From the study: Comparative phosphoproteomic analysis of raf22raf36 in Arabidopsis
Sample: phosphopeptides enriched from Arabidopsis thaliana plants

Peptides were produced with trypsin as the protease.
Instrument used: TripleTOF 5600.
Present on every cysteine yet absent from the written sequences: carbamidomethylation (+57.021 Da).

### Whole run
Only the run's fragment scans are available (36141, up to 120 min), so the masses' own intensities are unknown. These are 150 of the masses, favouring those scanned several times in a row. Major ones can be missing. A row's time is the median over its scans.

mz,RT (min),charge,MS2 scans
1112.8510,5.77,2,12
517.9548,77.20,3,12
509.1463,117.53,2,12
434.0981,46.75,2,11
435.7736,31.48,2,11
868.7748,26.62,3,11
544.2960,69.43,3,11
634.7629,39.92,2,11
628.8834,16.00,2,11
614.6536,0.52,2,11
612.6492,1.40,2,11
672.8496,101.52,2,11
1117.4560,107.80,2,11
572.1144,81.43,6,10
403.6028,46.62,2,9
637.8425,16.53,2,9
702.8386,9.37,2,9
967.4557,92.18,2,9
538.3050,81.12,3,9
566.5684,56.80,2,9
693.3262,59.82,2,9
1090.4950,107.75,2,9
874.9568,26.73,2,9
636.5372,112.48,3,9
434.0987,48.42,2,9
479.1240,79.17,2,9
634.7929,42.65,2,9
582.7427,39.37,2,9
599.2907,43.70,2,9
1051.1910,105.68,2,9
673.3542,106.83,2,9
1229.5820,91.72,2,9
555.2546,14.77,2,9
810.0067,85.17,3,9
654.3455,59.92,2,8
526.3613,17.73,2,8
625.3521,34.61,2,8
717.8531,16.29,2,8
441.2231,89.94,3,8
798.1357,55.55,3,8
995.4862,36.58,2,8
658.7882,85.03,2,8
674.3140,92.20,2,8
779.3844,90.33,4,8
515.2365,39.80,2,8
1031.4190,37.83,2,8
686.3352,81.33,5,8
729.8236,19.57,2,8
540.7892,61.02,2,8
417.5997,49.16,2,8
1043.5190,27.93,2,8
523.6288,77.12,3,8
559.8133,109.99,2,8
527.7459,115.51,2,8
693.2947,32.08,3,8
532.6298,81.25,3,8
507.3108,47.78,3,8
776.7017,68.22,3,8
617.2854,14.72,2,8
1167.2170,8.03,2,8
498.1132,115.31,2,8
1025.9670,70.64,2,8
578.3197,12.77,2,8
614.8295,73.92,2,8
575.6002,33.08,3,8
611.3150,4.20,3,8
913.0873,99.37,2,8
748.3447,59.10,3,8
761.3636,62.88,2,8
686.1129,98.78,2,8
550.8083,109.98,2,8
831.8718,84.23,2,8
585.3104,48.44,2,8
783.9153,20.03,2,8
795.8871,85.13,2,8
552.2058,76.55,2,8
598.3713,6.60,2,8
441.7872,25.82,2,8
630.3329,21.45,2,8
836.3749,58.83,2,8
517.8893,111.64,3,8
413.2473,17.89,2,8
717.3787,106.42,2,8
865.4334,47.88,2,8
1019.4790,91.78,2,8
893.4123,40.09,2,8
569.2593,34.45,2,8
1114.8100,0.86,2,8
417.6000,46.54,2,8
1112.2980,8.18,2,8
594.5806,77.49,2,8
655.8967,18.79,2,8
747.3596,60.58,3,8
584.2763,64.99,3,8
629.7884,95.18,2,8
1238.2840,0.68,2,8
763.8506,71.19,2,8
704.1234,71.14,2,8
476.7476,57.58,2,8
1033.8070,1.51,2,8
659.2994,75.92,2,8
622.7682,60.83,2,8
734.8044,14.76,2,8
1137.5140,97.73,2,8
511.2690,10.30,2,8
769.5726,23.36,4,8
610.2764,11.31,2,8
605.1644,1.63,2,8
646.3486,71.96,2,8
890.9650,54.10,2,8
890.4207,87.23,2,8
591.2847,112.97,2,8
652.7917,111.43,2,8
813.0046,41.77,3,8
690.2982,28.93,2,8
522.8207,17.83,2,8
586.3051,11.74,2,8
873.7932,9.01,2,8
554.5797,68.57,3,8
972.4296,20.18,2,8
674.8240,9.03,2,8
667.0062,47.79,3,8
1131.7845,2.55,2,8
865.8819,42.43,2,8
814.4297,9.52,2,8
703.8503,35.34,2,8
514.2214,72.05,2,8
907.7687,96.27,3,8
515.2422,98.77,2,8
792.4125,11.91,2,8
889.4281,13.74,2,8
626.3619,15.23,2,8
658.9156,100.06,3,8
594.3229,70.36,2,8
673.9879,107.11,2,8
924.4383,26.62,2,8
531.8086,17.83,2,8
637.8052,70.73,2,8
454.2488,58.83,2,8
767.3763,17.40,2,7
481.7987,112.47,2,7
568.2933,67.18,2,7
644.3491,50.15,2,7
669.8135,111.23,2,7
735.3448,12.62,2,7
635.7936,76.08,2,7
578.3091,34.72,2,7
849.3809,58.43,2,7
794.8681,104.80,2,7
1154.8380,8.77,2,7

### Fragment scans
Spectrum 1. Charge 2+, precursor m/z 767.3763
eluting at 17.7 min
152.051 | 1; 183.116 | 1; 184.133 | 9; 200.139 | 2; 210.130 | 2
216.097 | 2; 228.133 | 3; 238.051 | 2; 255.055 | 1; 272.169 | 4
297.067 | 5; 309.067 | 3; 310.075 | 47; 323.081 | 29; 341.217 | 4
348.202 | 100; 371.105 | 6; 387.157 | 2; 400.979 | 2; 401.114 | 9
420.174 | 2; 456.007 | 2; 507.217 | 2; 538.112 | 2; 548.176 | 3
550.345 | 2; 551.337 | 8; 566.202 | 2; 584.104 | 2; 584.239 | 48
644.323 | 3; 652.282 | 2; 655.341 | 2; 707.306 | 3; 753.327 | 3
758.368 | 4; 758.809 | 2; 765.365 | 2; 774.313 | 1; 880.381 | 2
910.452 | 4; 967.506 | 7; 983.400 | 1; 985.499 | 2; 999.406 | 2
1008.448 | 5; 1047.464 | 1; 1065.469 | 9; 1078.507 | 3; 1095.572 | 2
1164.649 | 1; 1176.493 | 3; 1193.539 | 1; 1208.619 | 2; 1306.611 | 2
Identified fragments:
y2 272.17
y5 652.28
y6 753.33
y9 1008.45
y10 1065.47
y11 1193.54
y12 1306.61
b2 228.13
b3 341.22
b11 1095.57
y6-H3PO4 655.34
y10-H2O 1047.46
y11-NH3 1176.49
y12-H3PO4 1208.62
a2 200.14
precursor-H2O^2 758.37
ID: QVLQGPSATVNS[Phospho]PR
Confidence: good

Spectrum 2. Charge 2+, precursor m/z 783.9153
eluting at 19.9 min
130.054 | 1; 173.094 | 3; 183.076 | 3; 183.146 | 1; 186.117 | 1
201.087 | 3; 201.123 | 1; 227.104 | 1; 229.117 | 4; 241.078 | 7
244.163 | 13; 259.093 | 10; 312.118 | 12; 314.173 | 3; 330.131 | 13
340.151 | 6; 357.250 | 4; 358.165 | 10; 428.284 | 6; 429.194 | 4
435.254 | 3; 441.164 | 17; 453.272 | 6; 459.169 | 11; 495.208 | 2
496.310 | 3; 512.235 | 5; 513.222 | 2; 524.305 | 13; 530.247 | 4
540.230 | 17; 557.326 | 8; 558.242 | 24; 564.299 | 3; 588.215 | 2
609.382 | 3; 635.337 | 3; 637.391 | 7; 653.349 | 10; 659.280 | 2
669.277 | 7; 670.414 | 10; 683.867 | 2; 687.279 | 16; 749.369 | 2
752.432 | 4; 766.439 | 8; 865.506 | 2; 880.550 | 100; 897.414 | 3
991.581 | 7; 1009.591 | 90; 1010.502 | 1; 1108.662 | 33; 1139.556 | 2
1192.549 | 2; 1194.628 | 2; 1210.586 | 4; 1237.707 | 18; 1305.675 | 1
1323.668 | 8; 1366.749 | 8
Identified fragments:
y2 244.16
y3 357.25
y4 428.28
y5 557.33
y6 670.41
y8 880.55
y9 1009.59
y10 1108.66
y11 1237.71
y12 1366.75
b2 201.09
b3 330.13
b4 459.17
b5 558.24
b6 687.28
b8 897.41
b9 1010.50
b10 1139.56
b11 1210.59
b12 1323.67
y9-H2O 991.58
b2-H2O 183.08
b3-H2O 312.12
b4-H2O 441.16
b5-H2O 540.23
b6-H2O 669.28
a2 173.09
a5 530.25
int(EV-CO) 201.12
int(EP) 227.10
int(EV) 229.12
int(EE) 259.09
int(LEA) 314.17
int(EPIL) 453.27
int(PILEA) 524.31
int(PILEAL) 637.39
ID: EAEEVEPILEALPK
Confidence: firm

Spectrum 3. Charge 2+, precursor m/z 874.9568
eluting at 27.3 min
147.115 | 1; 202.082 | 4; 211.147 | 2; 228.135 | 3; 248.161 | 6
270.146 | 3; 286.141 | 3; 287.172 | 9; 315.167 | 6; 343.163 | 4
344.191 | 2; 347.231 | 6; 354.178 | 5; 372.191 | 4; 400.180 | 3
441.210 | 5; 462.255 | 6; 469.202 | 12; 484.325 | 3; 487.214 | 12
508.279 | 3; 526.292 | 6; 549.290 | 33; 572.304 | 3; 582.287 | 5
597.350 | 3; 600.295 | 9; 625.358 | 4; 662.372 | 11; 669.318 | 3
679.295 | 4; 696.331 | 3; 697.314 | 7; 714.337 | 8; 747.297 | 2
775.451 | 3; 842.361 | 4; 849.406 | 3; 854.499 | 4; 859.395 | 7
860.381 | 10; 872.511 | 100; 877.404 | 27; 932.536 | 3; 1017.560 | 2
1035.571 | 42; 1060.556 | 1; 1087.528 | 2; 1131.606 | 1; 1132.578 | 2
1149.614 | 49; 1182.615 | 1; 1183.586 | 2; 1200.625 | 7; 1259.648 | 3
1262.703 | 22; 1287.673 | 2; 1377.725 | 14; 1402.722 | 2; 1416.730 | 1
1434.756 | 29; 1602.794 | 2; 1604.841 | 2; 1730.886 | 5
Identified fragments:
y1 147.12
y2 248.16
y3 347.23
y4 462.26
y5 549.29
y6 662.37
y7 775.45
y8 872.51
y9 1035.57
y10 1149.61
y11 1262.70
y12 1377.73
y13 1434.76
y15 1604.84
b3 202.08
b4 315.17
b5 372.19
b6 487.21
b7 600.30
b8 714.34
b9 877.40
b11 1087.53
b12 1200.63
b13 1287.67
b16 1602.79
y8-H2O 854.50
y9-H2O 1017.56
y10-H2O 1131.61
y10-NH3 1132.58
y13-H2O 1416.73
b5-H2O 354.18
b6-H2O 469.20
b7-H2O 582.29
b8-H2O 696.33
b8-NH3 697.31
b9-H2O 859.40
b9-NH3 860.38
b12-H2O 1182.62
b12-NH3 1183.59
a4 287.17
a5 344.19
a7 572.30
a9 849.41
int(LN) 228.14
int(LGD) 286.14
int(DLN) 343.16
int(GDLN) 400.18
int(PLISDV) 625.36
ID: SGGLGDLNYPLISDVTK
Confidence: firm

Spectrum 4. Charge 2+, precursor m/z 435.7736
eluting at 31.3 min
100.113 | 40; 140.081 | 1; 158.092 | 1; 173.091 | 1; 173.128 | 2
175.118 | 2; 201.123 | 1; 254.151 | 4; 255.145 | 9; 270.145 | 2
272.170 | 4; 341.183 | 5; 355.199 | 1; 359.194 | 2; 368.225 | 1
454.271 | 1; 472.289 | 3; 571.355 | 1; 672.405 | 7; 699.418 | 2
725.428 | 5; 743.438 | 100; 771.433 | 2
Identified fragments:
y1 175.12
y2 272.17
y4 472.29
y6 672.41
y1-NH3 158.09
y2-NH3 255.15
y3-NH3 368.23
y4-H2O 454.27
ID: VVSLSIPR
Confidence: fair
Lower-ranked matches: VVLSVTPR [speculative]
The evidence is split between these peptides.

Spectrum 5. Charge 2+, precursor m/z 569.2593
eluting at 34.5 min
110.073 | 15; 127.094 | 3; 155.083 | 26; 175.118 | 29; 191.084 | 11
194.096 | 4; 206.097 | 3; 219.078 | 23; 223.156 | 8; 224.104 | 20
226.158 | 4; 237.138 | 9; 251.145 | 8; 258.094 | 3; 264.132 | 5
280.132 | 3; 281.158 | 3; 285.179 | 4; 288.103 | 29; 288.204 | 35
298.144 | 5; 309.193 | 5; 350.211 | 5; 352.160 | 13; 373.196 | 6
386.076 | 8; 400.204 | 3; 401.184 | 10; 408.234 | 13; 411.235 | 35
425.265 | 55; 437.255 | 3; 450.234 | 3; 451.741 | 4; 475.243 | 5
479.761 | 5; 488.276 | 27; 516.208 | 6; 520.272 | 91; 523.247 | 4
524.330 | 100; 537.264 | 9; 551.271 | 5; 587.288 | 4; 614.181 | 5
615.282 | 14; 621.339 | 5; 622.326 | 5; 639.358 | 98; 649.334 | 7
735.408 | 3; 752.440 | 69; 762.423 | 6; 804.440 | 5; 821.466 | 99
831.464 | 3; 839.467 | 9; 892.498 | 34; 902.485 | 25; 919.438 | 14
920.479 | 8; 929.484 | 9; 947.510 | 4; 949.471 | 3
Identified fragments:
y1 175.12
y2 288.20
y3 425.27
y4 524.33
y5 639.36
y6 752.44
y7 919.44
b2 219.08
b3 386.08
b5 614.18
y3-NH3 408.23
y5-H2O 621.34
y5-NH3 622.33
y6-NH3 735.41
y7-H3PO4 821.47
y7-H3PO4^2 411.24
y8-H3PO4 892.50
b3-H3PO4 288.10
b4-H3PO4 401.18
b5-H3PO4 516.21
b6-H3PO4 615.28
a2 191.08
precursor-H3PO4^2 520.27
int(DVH) 352.16
imm. H 110.07
ID: M[Oxidation]AS[Phospho]IDVHLR
Confidence: firm

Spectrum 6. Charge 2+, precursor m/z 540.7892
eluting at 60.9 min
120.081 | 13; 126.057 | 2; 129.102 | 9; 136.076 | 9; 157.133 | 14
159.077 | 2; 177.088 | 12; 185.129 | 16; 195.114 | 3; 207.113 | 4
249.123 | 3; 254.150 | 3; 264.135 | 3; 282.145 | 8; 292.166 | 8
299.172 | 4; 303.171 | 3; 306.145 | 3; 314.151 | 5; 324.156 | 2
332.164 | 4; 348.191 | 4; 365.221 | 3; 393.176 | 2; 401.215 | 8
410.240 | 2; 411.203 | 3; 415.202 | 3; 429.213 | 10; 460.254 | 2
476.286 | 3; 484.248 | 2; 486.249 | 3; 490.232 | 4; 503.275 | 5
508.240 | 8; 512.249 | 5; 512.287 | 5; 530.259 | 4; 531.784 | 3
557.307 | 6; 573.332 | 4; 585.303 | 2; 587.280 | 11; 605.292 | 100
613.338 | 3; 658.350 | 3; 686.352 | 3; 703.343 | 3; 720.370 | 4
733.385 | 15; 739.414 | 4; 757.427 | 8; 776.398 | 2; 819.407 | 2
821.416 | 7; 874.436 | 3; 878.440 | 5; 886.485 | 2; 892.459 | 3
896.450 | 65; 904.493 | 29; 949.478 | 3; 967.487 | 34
Identified fragments:
y2 177.09
y3 324.16
y5 508.24
y6 605.29
y7 733.39
y8 896.45
y9 967.49
y9^2 484.25
b2 185.13
b3 348.19
b4 476.29
b7 757.43
b8 904.49
b9^2 503.28
y2-H2O 159.08
y3-H2O 306.15
y4-H2O 393.18
y5-H2O 490.23
y6-H2O 587.28
y8-H2O 878.44
y9-H2O 949.48
b7-H2O 739.41
b8-H2O 886.49
a2 157.13
precursor-H2O^2 531.78
int(PP) 195.11
int(FT) 249.12
int(PPS-H2O) 264.14
int(PPS) 282.15
int(YK) 292.17
int(KPPS) 410.24
int(PPSF) 429.21
int(AYKP) 460.25
int(PPSFT) 530.26
imm. F 120.08
imm. Y 136.08
ID: IAYKPPSFTG
Confidence: firm

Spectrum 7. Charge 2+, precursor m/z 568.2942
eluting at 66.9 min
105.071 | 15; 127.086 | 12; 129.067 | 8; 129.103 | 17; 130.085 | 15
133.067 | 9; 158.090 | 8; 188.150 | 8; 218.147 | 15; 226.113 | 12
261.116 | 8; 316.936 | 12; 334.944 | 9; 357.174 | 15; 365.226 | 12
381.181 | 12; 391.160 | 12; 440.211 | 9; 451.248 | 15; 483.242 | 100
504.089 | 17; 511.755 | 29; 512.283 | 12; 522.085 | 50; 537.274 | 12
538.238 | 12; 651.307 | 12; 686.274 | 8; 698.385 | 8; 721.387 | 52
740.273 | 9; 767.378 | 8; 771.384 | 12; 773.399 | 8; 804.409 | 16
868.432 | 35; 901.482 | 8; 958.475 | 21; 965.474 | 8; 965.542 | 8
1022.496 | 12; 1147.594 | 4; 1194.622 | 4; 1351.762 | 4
Identified fragments:
y2 218.15
y6 721.39
y7 868.43
y8 965.47
y8^2 483.24
y9 1022.50
y9^2 511.76
b7 771.38
y1-H2O 129.10
y1-NH3 130.09
y8-CH4SO 901.48
int(LNE) 357.17
int(NEF) 391.16
ID: IGPM[Oxidation]LNEFAK
Confidence: firm

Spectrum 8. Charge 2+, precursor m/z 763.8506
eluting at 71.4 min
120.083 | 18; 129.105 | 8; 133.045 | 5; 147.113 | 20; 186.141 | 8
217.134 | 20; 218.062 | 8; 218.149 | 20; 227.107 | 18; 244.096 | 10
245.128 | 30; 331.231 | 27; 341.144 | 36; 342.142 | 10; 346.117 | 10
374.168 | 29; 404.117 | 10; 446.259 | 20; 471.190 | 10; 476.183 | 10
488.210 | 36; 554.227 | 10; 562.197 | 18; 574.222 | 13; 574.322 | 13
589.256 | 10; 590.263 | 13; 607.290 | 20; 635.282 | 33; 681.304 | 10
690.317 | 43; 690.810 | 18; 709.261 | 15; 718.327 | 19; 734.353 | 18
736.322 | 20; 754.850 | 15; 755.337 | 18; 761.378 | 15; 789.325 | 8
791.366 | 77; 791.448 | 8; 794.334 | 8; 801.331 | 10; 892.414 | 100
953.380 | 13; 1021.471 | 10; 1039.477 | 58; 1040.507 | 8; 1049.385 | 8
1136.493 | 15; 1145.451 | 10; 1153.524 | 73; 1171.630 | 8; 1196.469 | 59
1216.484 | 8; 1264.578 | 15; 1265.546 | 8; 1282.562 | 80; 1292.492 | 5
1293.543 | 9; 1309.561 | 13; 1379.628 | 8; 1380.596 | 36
Identified fragments:
y1 147.11
y2 218.15
y3 331.23
y4 446.26
y5 574.32
y6 734.35
y7 791.37
y8 892.41
y9 1039.48
y10 1153.52
y11 1282.56
y12 1379.63
y12^2 690.32
b2 245.13
b3 374.17
b4 488.21
b5 635.28
b6 736.32
b8 953.38
b10 1196.47
b11 1309.56
b12 1380.60
y9-H2O 1021.47
y10-NH3 1136.49
y11-H2O 1264.58
y11-NH3 1265.55
y12-H2O^2 681.30
b4-NH3 471.19
b6-H2O 718.33
a2 217.13
a5 607.29
precursor-H2O^2 754.85
precursor-NH3^2 755.34
int(PEN) 341.14
int(GCQ) 346.12
int(PENFT) 589.26
imm. F 120.08
ID: FPENFTGCQDLAK
Confidence: firm

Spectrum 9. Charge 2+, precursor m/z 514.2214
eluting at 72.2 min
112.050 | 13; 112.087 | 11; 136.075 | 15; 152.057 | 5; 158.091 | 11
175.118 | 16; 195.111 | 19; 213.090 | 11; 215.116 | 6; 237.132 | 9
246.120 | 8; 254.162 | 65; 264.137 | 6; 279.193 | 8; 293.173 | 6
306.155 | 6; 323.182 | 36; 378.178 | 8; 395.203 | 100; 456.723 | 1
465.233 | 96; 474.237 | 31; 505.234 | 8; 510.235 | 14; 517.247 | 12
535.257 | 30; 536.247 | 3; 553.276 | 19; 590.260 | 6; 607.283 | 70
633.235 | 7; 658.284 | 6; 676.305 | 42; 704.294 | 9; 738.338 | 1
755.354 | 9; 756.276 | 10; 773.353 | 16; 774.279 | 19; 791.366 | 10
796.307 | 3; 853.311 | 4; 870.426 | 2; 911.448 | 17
Identified fragments:
y1 175.12
y3 395.20
y4 510.24
y5 607.28
y6 774.28
b2 254.16
b5 633.24
b6 796.31
b7 853.31
y1-NH3 158.09
y2-NH3 215.12
y3-NH3 378.18
y5-NH3 590.26
y6-H3PO4 676.31
y6-H2O 756.28
y7-H3PO4 773.35
b2-NH3 237.13
b3-H3PO4 323.18
b5-H3PO4 535.26
b7-H3PO4 755.35
precursor-H3PO4^2 465.23
imm. R-NH3 112.09
imm. Y 136.08
ID: RPS[Phospho]PDYGR
Confidence: good

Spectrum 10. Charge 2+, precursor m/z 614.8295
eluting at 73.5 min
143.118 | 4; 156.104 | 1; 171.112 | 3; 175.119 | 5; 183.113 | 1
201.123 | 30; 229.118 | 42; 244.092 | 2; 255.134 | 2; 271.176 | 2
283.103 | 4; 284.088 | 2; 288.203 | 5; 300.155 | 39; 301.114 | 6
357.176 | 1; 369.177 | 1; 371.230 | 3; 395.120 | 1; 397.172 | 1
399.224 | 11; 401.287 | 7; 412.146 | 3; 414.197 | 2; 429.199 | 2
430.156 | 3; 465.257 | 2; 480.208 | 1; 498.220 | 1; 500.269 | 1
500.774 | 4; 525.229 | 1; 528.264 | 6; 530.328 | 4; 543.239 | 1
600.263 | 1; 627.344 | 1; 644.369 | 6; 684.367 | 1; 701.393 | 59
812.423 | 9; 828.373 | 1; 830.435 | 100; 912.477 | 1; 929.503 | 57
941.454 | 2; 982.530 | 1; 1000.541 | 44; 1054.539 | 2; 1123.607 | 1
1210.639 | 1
Identified fragments:
y1 175.12
y2 288.20
y3 401.29
y4 530.33
y5 644.37
y6 701.39
y7 830.44
y8 929.50
y8^2 465.26
y9 1000.54
y9^2 500.77
b2 229.12
b3 300.16
b4 399.22
b5 528.26
b8 828.37
b9 941.45
b10 1054.54
y2-NH3 271.18
y5-NH3 627.34
y6-NH3 684.37
y7-H2O 812.42
y8-NH3 912.48
y9-H2O 982.53
a2 201.12
a4 371.23
a5 500.27
int(AV-CO) 143.12
int(AV) 171.11
int(NE) 244.09
int(EGN-H2O) 283.10
int(EGN) 301.11
int(NEI) 357.18
int(GNEI) 414.20
int(EGNE) 430.16
ID: DLAVEGNEIIR
Confidence: firm

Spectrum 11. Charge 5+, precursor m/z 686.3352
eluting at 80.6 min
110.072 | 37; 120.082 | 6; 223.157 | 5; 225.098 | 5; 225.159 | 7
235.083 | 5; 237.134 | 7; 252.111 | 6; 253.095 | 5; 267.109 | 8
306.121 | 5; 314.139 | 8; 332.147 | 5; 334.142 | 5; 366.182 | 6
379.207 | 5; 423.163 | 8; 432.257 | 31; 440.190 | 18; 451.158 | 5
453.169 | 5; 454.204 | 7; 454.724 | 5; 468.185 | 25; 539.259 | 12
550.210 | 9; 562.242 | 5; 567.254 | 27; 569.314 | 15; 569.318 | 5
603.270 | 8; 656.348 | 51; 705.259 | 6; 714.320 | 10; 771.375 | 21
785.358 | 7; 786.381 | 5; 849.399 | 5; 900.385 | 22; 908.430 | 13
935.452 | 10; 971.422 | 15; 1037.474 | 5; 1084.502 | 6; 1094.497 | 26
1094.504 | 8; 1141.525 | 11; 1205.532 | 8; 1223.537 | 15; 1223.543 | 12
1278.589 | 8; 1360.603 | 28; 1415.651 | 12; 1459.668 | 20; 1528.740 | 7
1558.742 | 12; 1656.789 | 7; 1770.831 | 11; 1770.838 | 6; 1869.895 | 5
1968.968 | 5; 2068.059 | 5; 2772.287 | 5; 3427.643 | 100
Identified fragments:
y4 432.26
y5 569.31
y6 656.35
y7 771.38
y8 908.43
y8^2 454.72
y9 1037.47
y10 1094.50
y11 1223.54
y12 1360.60
y12^3 454.20
y13 1459.67
y14 1558.74
b4 468.19
b5 567.25
b6 714.32
b7 785.36
b8 900.39
b9 971.42
b10 1084.50
b11 1141.53
b12 1278.59
b13 1415.65
b14 1528.74
b15 1656.79
b16 1770.83
b17 1869.90
b17^2 935.45
b18 1968.97
b19 2068.06
b25 2772.29
y11-H2O 1205.53
y11-H2O^2 603.27
b4-NH3 451.16
a4 440.19
a5 539.26
precursor 3427.64
int(SH) 225.10
int(HV) 237.13
int(NH) 252.11
int(HD) 253.10
int(HE) 267.11
int(GHH) 332.15
int(FAD) 334.14
int(HIQ) 379.21
int(HEGE) 453.17
imm. H 110.07
imm. F 120.08
ID: SENHVFADAIGHHIQNVVVHEGEHDSHGSIR
Confidence: good

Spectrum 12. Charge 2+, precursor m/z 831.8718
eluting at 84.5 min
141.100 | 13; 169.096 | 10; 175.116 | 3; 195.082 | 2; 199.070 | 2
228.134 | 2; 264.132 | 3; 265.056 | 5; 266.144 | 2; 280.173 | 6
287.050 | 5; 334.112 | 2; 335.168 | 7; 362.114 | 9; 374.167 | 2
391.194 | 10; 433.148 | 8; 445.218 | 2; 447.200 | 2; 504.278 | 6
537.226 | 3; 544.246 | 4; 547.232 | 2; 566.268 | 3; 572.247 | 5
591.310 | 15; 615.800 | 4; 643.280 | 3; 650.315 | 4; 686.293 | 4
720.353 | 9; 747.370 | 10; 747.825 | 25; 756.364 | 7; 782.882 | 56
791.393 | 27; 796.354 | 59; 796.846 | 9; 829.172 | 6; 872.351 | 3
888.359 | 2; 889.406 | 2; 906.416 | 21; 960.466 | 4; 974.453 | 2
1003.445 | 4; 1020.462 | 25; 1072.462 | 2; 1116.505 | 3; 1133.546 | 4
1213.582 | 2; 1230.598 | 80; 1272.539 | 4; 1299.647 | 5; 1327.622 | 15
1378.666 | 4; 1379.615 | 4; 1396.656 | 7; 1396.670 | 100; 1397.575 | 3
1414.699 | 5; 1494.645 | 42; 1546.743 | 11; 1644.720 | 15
Identified fragments:
y1 175.12
y3 391.19
y4 504.28
y5 591.31
y6 720.35
y7 791.39
y8 906.42
y9 1020.46
y10 1133.55
y11 1230.60
y11^2 615.80
y12 1397.58
y13 1494.65
y13^2 747.83
y14^2 796.35
b2 169.10
b4 433.15
b6 643.28
b8 872.35
b12 1272.54
y3-NH3 374.17
y9-NH3 1003.45
y10-NH3 1116.51
y11-NH3 1213.58
y12-H3PO4^2 650.32
y13-H3PO4 1396.67
y14-H3PO4^2 747.37
b4-H3PO4 335.17
b10-H3PO4 974.45
a2 141.10
precursor-H3PO4^2 782.88
int(LN) 228.13
int(PS[Phospho]) 265.06
int(PPS[Phospho]PL) 572.25
int(PPS[Phospho]PLN) 686.29
ID: APPS[Phospho]PLNDAESLSER
Confidence: firm

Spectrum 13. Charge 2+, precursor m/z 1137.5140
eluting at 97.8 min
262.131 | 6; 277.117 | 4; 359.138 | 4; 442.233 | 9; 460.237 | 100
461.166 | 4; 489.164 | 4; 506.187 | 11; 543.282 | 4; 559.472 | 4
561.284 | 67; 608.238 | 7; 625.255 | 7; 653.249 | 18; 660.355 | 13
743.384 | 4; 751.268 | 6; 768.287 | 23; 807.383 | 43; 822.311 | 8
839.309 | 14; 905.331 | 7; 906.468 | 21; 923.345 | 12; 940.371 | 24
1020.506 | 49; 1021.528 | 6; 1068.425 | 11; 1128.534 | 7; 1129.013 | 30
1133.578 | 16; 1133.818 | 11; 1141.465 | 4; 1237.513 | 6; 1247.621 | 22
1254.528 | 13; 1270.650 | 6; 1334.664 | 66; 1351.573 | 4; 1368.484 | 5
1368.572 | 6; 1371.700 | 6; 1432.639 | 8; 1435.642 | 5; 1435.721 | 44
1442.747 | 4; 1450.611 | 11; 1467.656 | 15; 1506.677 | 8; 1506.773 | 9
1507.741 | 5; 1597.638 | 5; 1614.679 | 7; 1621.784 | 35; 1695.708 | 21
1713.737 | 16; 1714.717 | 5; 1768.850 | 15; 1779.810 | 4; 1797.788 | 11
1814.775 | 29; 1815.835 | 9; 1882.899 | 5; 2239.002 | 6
Identified fragments:
y4 460.24
y5 561.28
y6 660.36
y7 807.38
y8 906.47
y9 1020.51
y10 1133.58
y11 1247.62
y12 1334.66
y13 1435.72
y14 1506.77
y15 1621.78
y16 1768.85
y17 1882.90
b2 277.12
b4 506.19
b5 653.25
b6 768.29
b7 839.31
b8 940.37
b10 1141.47
b11 1254.53
b12 1368.57
b13 1467.66
b14 1614.68
b15 1713.74
b16 1814.78
y4-H2O 442.23
y5-H2O 543.28
y14-CH4SO 1442.75
b4-NH3 489.16
b6-NH3 751.27
b8-NH3 923.35
b11-NH3 1237.51
b13-NH3 1450.61
b14-NH3 1597.64
b15-H2O 1695.71
b16-NH3 1797.79
precursor-NH3^2 1129.01
ID: FEDNFDATSNLNVM[Oxidation]VTPTDK
Confidence: firm

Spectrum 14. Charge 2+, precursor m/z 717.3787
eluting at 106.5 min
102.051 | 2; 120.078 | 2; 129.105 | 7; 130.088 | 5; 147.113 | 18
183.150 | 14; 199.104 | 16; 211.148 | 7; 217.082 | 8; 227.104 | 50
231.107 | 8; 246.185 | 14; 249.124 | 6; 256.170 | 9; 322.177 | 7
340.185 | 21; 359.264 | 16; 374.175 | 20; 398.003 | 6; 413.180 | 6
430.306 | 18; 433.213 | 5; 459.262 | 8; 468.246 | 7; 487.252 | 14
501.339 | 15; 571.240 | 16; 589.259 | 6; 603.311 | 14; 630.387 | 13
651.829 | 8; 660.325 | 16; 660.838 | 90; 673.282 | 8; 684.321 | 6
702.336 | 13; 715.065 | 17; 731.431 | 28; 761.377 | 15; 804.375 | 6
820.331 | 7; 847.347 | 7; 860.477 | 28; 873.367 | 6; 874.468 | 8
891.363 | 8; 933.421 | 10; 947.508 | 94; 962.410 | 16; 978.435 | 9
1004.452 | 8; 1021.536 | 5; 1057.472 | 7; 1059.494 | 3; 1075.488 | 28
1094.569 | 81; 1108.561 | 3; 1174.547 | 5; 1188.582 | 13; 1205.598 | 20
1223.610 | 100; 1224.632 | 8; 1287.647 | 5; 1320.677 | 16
Identified fragments:
y1 147.11
y2 246.19
y3 359.26
y4 430.31
y5 501.34
y6 630.39
y7 731.43
y8 860.48
y9 947.51
y10 1094.57
y11 1223.61
y12 1320.68
y12^2 660.84
b3 340.19
b4 487.25
b7 804.38
b8 933.42
b9 1004.45
b10 1075.49
b11 1188.58
b12 1287.65
y1-NH3 130.09
y11-H2O 1205.60
y11-H2O^2 603.31
y12-H2O^2 651.83
b3-H2O 322.18
b10-H2O 1057.47
a2 183.15
a4 459.26
int(SE) 217.08
int(PE) 227.10
imm. F 120.08
ID: LPEFSETEAALVK
Confidence: firm

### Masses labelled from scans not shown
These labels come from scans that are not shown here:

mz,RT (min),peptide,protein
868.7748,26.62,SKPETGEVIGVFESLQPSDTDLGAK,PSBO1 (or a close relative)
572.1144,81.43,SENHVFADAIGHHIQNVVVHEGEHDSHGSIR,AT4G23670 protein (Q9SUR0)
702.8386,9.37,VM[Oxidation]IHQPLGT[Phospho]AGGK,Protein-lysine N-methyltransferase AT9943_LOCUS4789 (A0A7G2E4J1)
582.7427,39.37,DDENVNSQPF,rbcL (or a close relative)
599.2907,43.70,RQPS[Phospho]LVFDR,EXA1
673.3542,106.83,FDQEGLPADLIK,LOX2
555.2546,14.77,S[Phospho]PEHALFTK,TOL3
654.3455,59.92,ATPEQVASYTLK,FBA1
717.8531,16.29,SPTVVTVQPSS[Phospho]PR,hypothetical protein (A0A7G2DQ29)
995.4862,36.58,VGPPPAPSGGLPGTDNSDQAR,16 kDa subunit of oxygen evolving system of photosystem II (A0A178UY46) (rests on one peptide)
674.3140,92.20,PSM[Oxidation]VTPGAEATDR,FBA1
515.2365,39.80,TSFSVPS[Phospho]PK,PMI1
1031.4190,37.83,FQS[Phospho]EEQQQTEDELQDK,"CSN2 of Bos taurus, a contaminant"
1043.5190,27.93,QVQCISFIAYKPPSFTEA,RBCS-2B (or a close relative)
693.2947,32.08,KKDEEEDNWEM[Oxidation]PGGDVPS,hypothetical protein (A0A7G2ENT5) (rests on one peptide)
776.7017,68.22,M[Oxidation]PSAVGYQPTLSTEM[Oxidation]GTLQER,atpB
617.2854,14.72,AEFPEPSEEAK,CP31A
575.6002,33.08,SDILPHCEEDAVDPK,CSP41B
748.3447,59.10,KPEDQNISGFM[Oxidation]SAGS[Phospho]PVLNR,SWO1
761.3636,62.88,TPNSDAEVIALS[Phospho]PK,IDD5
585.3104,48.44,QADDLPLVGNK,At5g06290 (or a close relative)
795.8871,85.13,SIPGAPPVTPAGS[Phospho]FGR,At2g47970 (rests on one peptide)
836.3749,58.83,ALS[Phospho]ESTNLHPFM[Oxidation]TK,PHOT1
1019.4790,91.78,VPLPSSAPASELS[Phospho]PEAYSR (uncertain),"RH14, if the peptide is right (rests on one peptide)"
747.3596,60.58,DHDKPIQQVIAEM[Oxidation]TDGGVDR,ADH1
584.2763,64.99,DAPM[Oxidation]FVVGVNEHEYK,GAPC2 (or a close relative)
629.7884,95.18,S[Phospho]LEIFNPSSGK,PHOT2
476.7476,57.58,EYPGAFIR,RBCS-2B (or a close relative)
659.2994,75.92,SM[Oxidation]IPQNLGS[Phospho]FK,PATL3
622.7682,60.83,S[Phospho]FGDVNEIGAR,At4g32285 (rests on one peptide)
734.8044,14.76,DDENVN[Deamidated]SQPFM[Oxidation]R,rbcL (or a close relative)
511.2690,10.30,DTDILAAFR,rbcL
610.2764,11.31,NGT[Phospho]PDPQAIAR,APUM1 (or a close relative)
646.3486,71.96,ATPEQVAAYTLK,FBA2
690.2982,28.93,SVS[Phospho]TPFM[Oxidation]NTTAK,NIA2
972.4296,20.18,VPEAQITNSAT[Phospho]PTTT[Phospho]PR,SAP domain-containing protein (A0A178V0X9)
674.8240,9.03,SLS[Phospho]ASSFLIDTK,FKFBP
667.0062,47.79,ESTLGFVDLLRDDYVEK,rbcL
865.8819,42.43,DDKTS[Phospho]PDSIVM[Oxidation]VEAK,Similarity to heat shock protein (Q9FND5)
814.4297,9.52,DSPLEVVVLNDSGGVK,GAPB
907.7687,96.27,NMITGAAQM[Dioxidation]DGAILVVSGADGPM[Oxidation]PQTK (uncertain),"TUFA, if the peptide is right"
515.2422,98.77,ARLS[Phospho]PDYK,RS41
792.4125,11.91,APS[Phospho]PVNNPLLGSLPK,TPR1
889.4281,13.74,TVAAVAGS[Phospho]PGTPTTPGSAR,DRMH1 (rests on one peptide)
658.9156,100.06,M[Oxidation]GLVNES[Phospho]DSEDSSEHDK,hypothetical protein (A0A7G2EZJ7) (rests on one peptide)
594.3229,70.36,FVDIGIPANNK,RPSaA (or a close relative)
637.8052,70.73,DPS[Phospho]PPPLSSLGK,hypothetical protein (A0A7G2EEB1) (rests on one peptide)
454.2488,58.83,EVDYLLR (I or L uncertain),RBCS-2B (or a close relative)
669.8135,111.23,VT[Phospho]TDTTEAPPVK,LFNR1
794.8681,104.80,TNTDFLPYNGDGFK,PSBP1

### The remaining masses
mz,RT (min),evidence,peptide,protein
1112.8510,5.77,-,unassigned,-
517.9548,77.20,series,"probably an ethoxylated polymer, in a series with steps of C2H4O",-
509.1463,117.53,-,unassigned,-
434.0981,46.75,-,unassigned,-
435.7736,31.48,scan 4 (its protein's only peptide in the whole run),VVSLSIPR (uncertain),"ZAR1, if the peptide is right (rests on one peptide)"
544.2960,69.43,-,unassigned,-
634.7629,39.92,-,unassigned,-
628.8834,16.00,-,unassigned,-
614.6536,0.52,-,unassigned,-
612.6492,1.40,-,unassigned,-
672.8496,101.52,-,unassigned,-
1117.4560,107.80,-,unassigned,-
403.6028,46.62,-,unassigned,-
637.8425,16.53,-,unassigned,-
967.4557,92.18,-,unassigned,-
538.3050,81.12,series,"probably an ethoxylated polymer, in a series with steps of C2H4O",-
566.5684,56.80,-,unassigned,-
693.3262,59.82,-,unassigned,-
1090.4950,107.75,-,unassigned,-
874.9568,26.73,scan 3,SGGLGDLNYPLISDVTK,BAS1
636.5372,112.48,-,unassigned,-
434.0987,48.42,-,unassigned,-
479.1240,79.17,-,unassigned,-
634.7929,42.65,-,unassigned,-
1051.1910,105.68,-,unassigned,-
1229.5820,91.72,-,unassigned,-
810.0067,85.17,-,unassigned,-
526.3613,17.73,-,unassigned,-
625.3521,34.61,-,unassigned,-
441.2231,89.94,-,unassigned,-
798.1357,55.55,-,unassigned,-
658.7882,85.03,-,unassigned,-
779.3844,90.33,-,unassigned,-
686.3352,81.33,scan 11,SENHVFADAIGHHIQNVVVHEGEHDSHGSIR,AT4G23670 protein (Q9SUR0)
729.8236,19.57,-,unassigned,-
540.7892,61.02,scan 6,IAYKPPSFTG,RBCS-1A
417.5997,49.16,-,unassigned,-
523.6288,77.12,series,"probably an ethoxylated polymer, in a series with steps of C2H4O",-
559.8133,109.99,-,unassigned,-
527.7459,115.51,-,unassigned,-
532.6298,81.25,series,"probably an ethoxylated polymer, in a series with steps of C2H4O",-
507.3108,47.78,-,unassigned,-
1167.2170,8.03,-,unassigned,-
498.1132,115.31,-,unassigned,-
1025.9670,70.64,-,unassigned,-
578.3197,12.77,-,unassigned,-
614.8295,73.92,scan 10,DLAVEGNEIIR,rbcL
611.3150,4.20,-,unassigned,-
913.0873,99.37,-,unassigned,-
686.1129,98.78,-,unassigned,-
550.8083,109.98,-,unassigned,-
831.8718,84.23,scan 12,APPS[Phospho]PLNDAESLSER,PHOT2
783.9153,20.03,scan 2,EAEEVEPILEALPK,CSP41B
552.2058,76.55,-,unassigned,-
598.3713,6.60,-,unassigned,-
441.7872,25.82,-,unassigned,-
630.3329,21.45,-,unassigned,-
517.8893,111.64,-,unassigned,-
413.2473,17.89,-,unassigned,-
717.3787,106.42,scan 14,LPEFSETEAALVK,TGG1
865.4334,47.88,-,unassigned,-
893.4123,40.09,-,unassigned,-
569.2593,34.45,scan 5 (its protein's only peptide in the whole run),M[Oxidation]AS[Phospho]IDVHLR,PPC1 (rests on one peptide)
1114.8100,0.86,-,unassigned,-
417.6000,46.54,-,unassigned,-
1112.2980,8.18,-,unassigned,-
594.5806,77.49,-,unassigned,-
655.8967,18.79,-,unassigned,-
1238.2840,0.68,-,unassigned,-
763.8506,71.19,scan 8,FPENFTGCQDLAK,PSAN
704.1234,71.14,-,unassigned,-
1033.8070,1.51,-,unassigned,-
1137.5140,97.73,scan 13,FEDNFDATSNLNVM[Oxidation]VTPTDK,PSBP1
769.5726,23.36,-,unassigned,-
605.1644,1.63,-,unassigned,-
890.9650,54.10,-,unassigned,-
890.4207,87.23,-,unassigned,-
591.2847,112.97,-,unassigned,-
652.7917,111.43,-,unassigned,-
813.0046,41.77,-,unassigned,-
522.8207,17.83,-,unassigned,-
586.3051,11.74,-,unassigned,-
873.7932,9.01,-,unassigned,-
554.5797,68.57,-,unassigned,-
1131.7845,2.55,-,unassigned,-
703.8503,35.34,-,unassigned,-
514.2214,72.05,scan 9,RPS[Phospho]PDYGR,RS31
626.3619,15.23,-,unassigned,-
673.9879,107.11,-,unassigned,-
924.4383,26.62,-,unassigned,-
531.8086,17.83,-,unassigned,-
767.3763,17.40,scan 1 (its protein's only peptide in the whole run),QVLQGPSATVNS[Phospho]PR,EIF4G (rests on one peptide)
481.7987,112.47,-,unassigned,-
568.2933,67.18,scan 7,IGPM[Oxidation]LNEFAK,ESM1
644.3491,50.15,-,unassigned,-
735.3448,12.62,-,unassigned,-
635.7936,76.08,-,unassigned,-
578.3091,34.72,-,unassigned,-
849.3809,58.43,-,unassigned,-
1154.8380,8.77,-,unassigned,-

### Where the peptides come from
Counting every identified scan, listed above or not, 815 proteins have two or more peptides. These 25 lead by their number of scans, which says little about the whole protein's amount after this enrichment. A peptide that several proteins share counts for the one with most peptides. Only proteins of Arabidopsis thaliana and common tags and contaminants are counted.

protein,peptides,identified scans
"Ribulose bisphosphate carboxylase large chain (rbcL, O03042)",79,440
"ATP synthase subunit beta, chloroplastic (atpB, P19366)",40,189
"Ribulose bisphosphate carboxylase small subunit 2B, chloroplastic (RBCS-2B, P10797) (or a close relative)",30,162
"Ribulose bisphosphate carboxylase/oxygenase activase, chloroplastic (RCA, P10896)",37,114
"Heat shock protein 90-2 (HSP90-2, P55737)",27,104
"Beta carbonic anhydrase 1, chloroplastic (BCA1, P27140)",25,104
"Oxygen-evolving enhancer protein 1-1, chloroplastic (PSBO1, P23321)",21,104
"Ribulose bisphosphate carboxylase small subunit 1A, chloroplastic (RBCS-1A, P10795)",18,101
"Ferredoxin-dependent glutamate synthase 1, chloroplastic/mitochondrial (GLU1, Q9ZNZ7)",40,97
"Transketolase-1, chloroplastic (TKL-1, Q8RWV0)",28,97
"Phosphoglycerate kinase 1, chloroplastic (PGK1, Q9LD57)",28,92
"Fructose-bisphosphate aldolase 2, chloroplastic (FBA2, Q944G9)",25,83
"Glyceraldehyde-3-phosphate dehydrogenase GAPC2, cytosolic (GAPC2, Q9FX54)",21,79
"Serine hydroxymethyltransferase 1, mitochondrial (SHM1, Q9SZJ5)",25,78
"ATP synthase subunit alpha, chloroplastic (atpA, P56757)",24,78
"Myrosinase 1 (TGG1, P37702)",21,74
"Phosphoribulokinase, chloroplastic (At1g32060, P25697)",19,74
"Chaperonin 60 subunit beta 1, chloroplastic (CPN60B1, P21240)",22,70
"AT4G23670 protein (At4g23670, Q9SUR0)",16,67
"Glycolate oxidase 1 (GLO1, Q9LRR9)",23,65
"Elongation factor Tu, chloroplastic (TUFA, P17745)",20,65
"Glyceraldehyde-3-phosphate dehydrogenase GAPA1, chloroplastic (GAPA1, P25856)",19,61
"Chloroplast stem-loop binding protein of 41 kDa b, chloroplastic (CSP41B, Q9SA52)",16,60
"5-methyltetrahydropteroyltriglutamate--homocysteine methyltransferase 1 (MS1, O50008)",24,58
"Catalase-3 (CAT3, Q42547)",20,56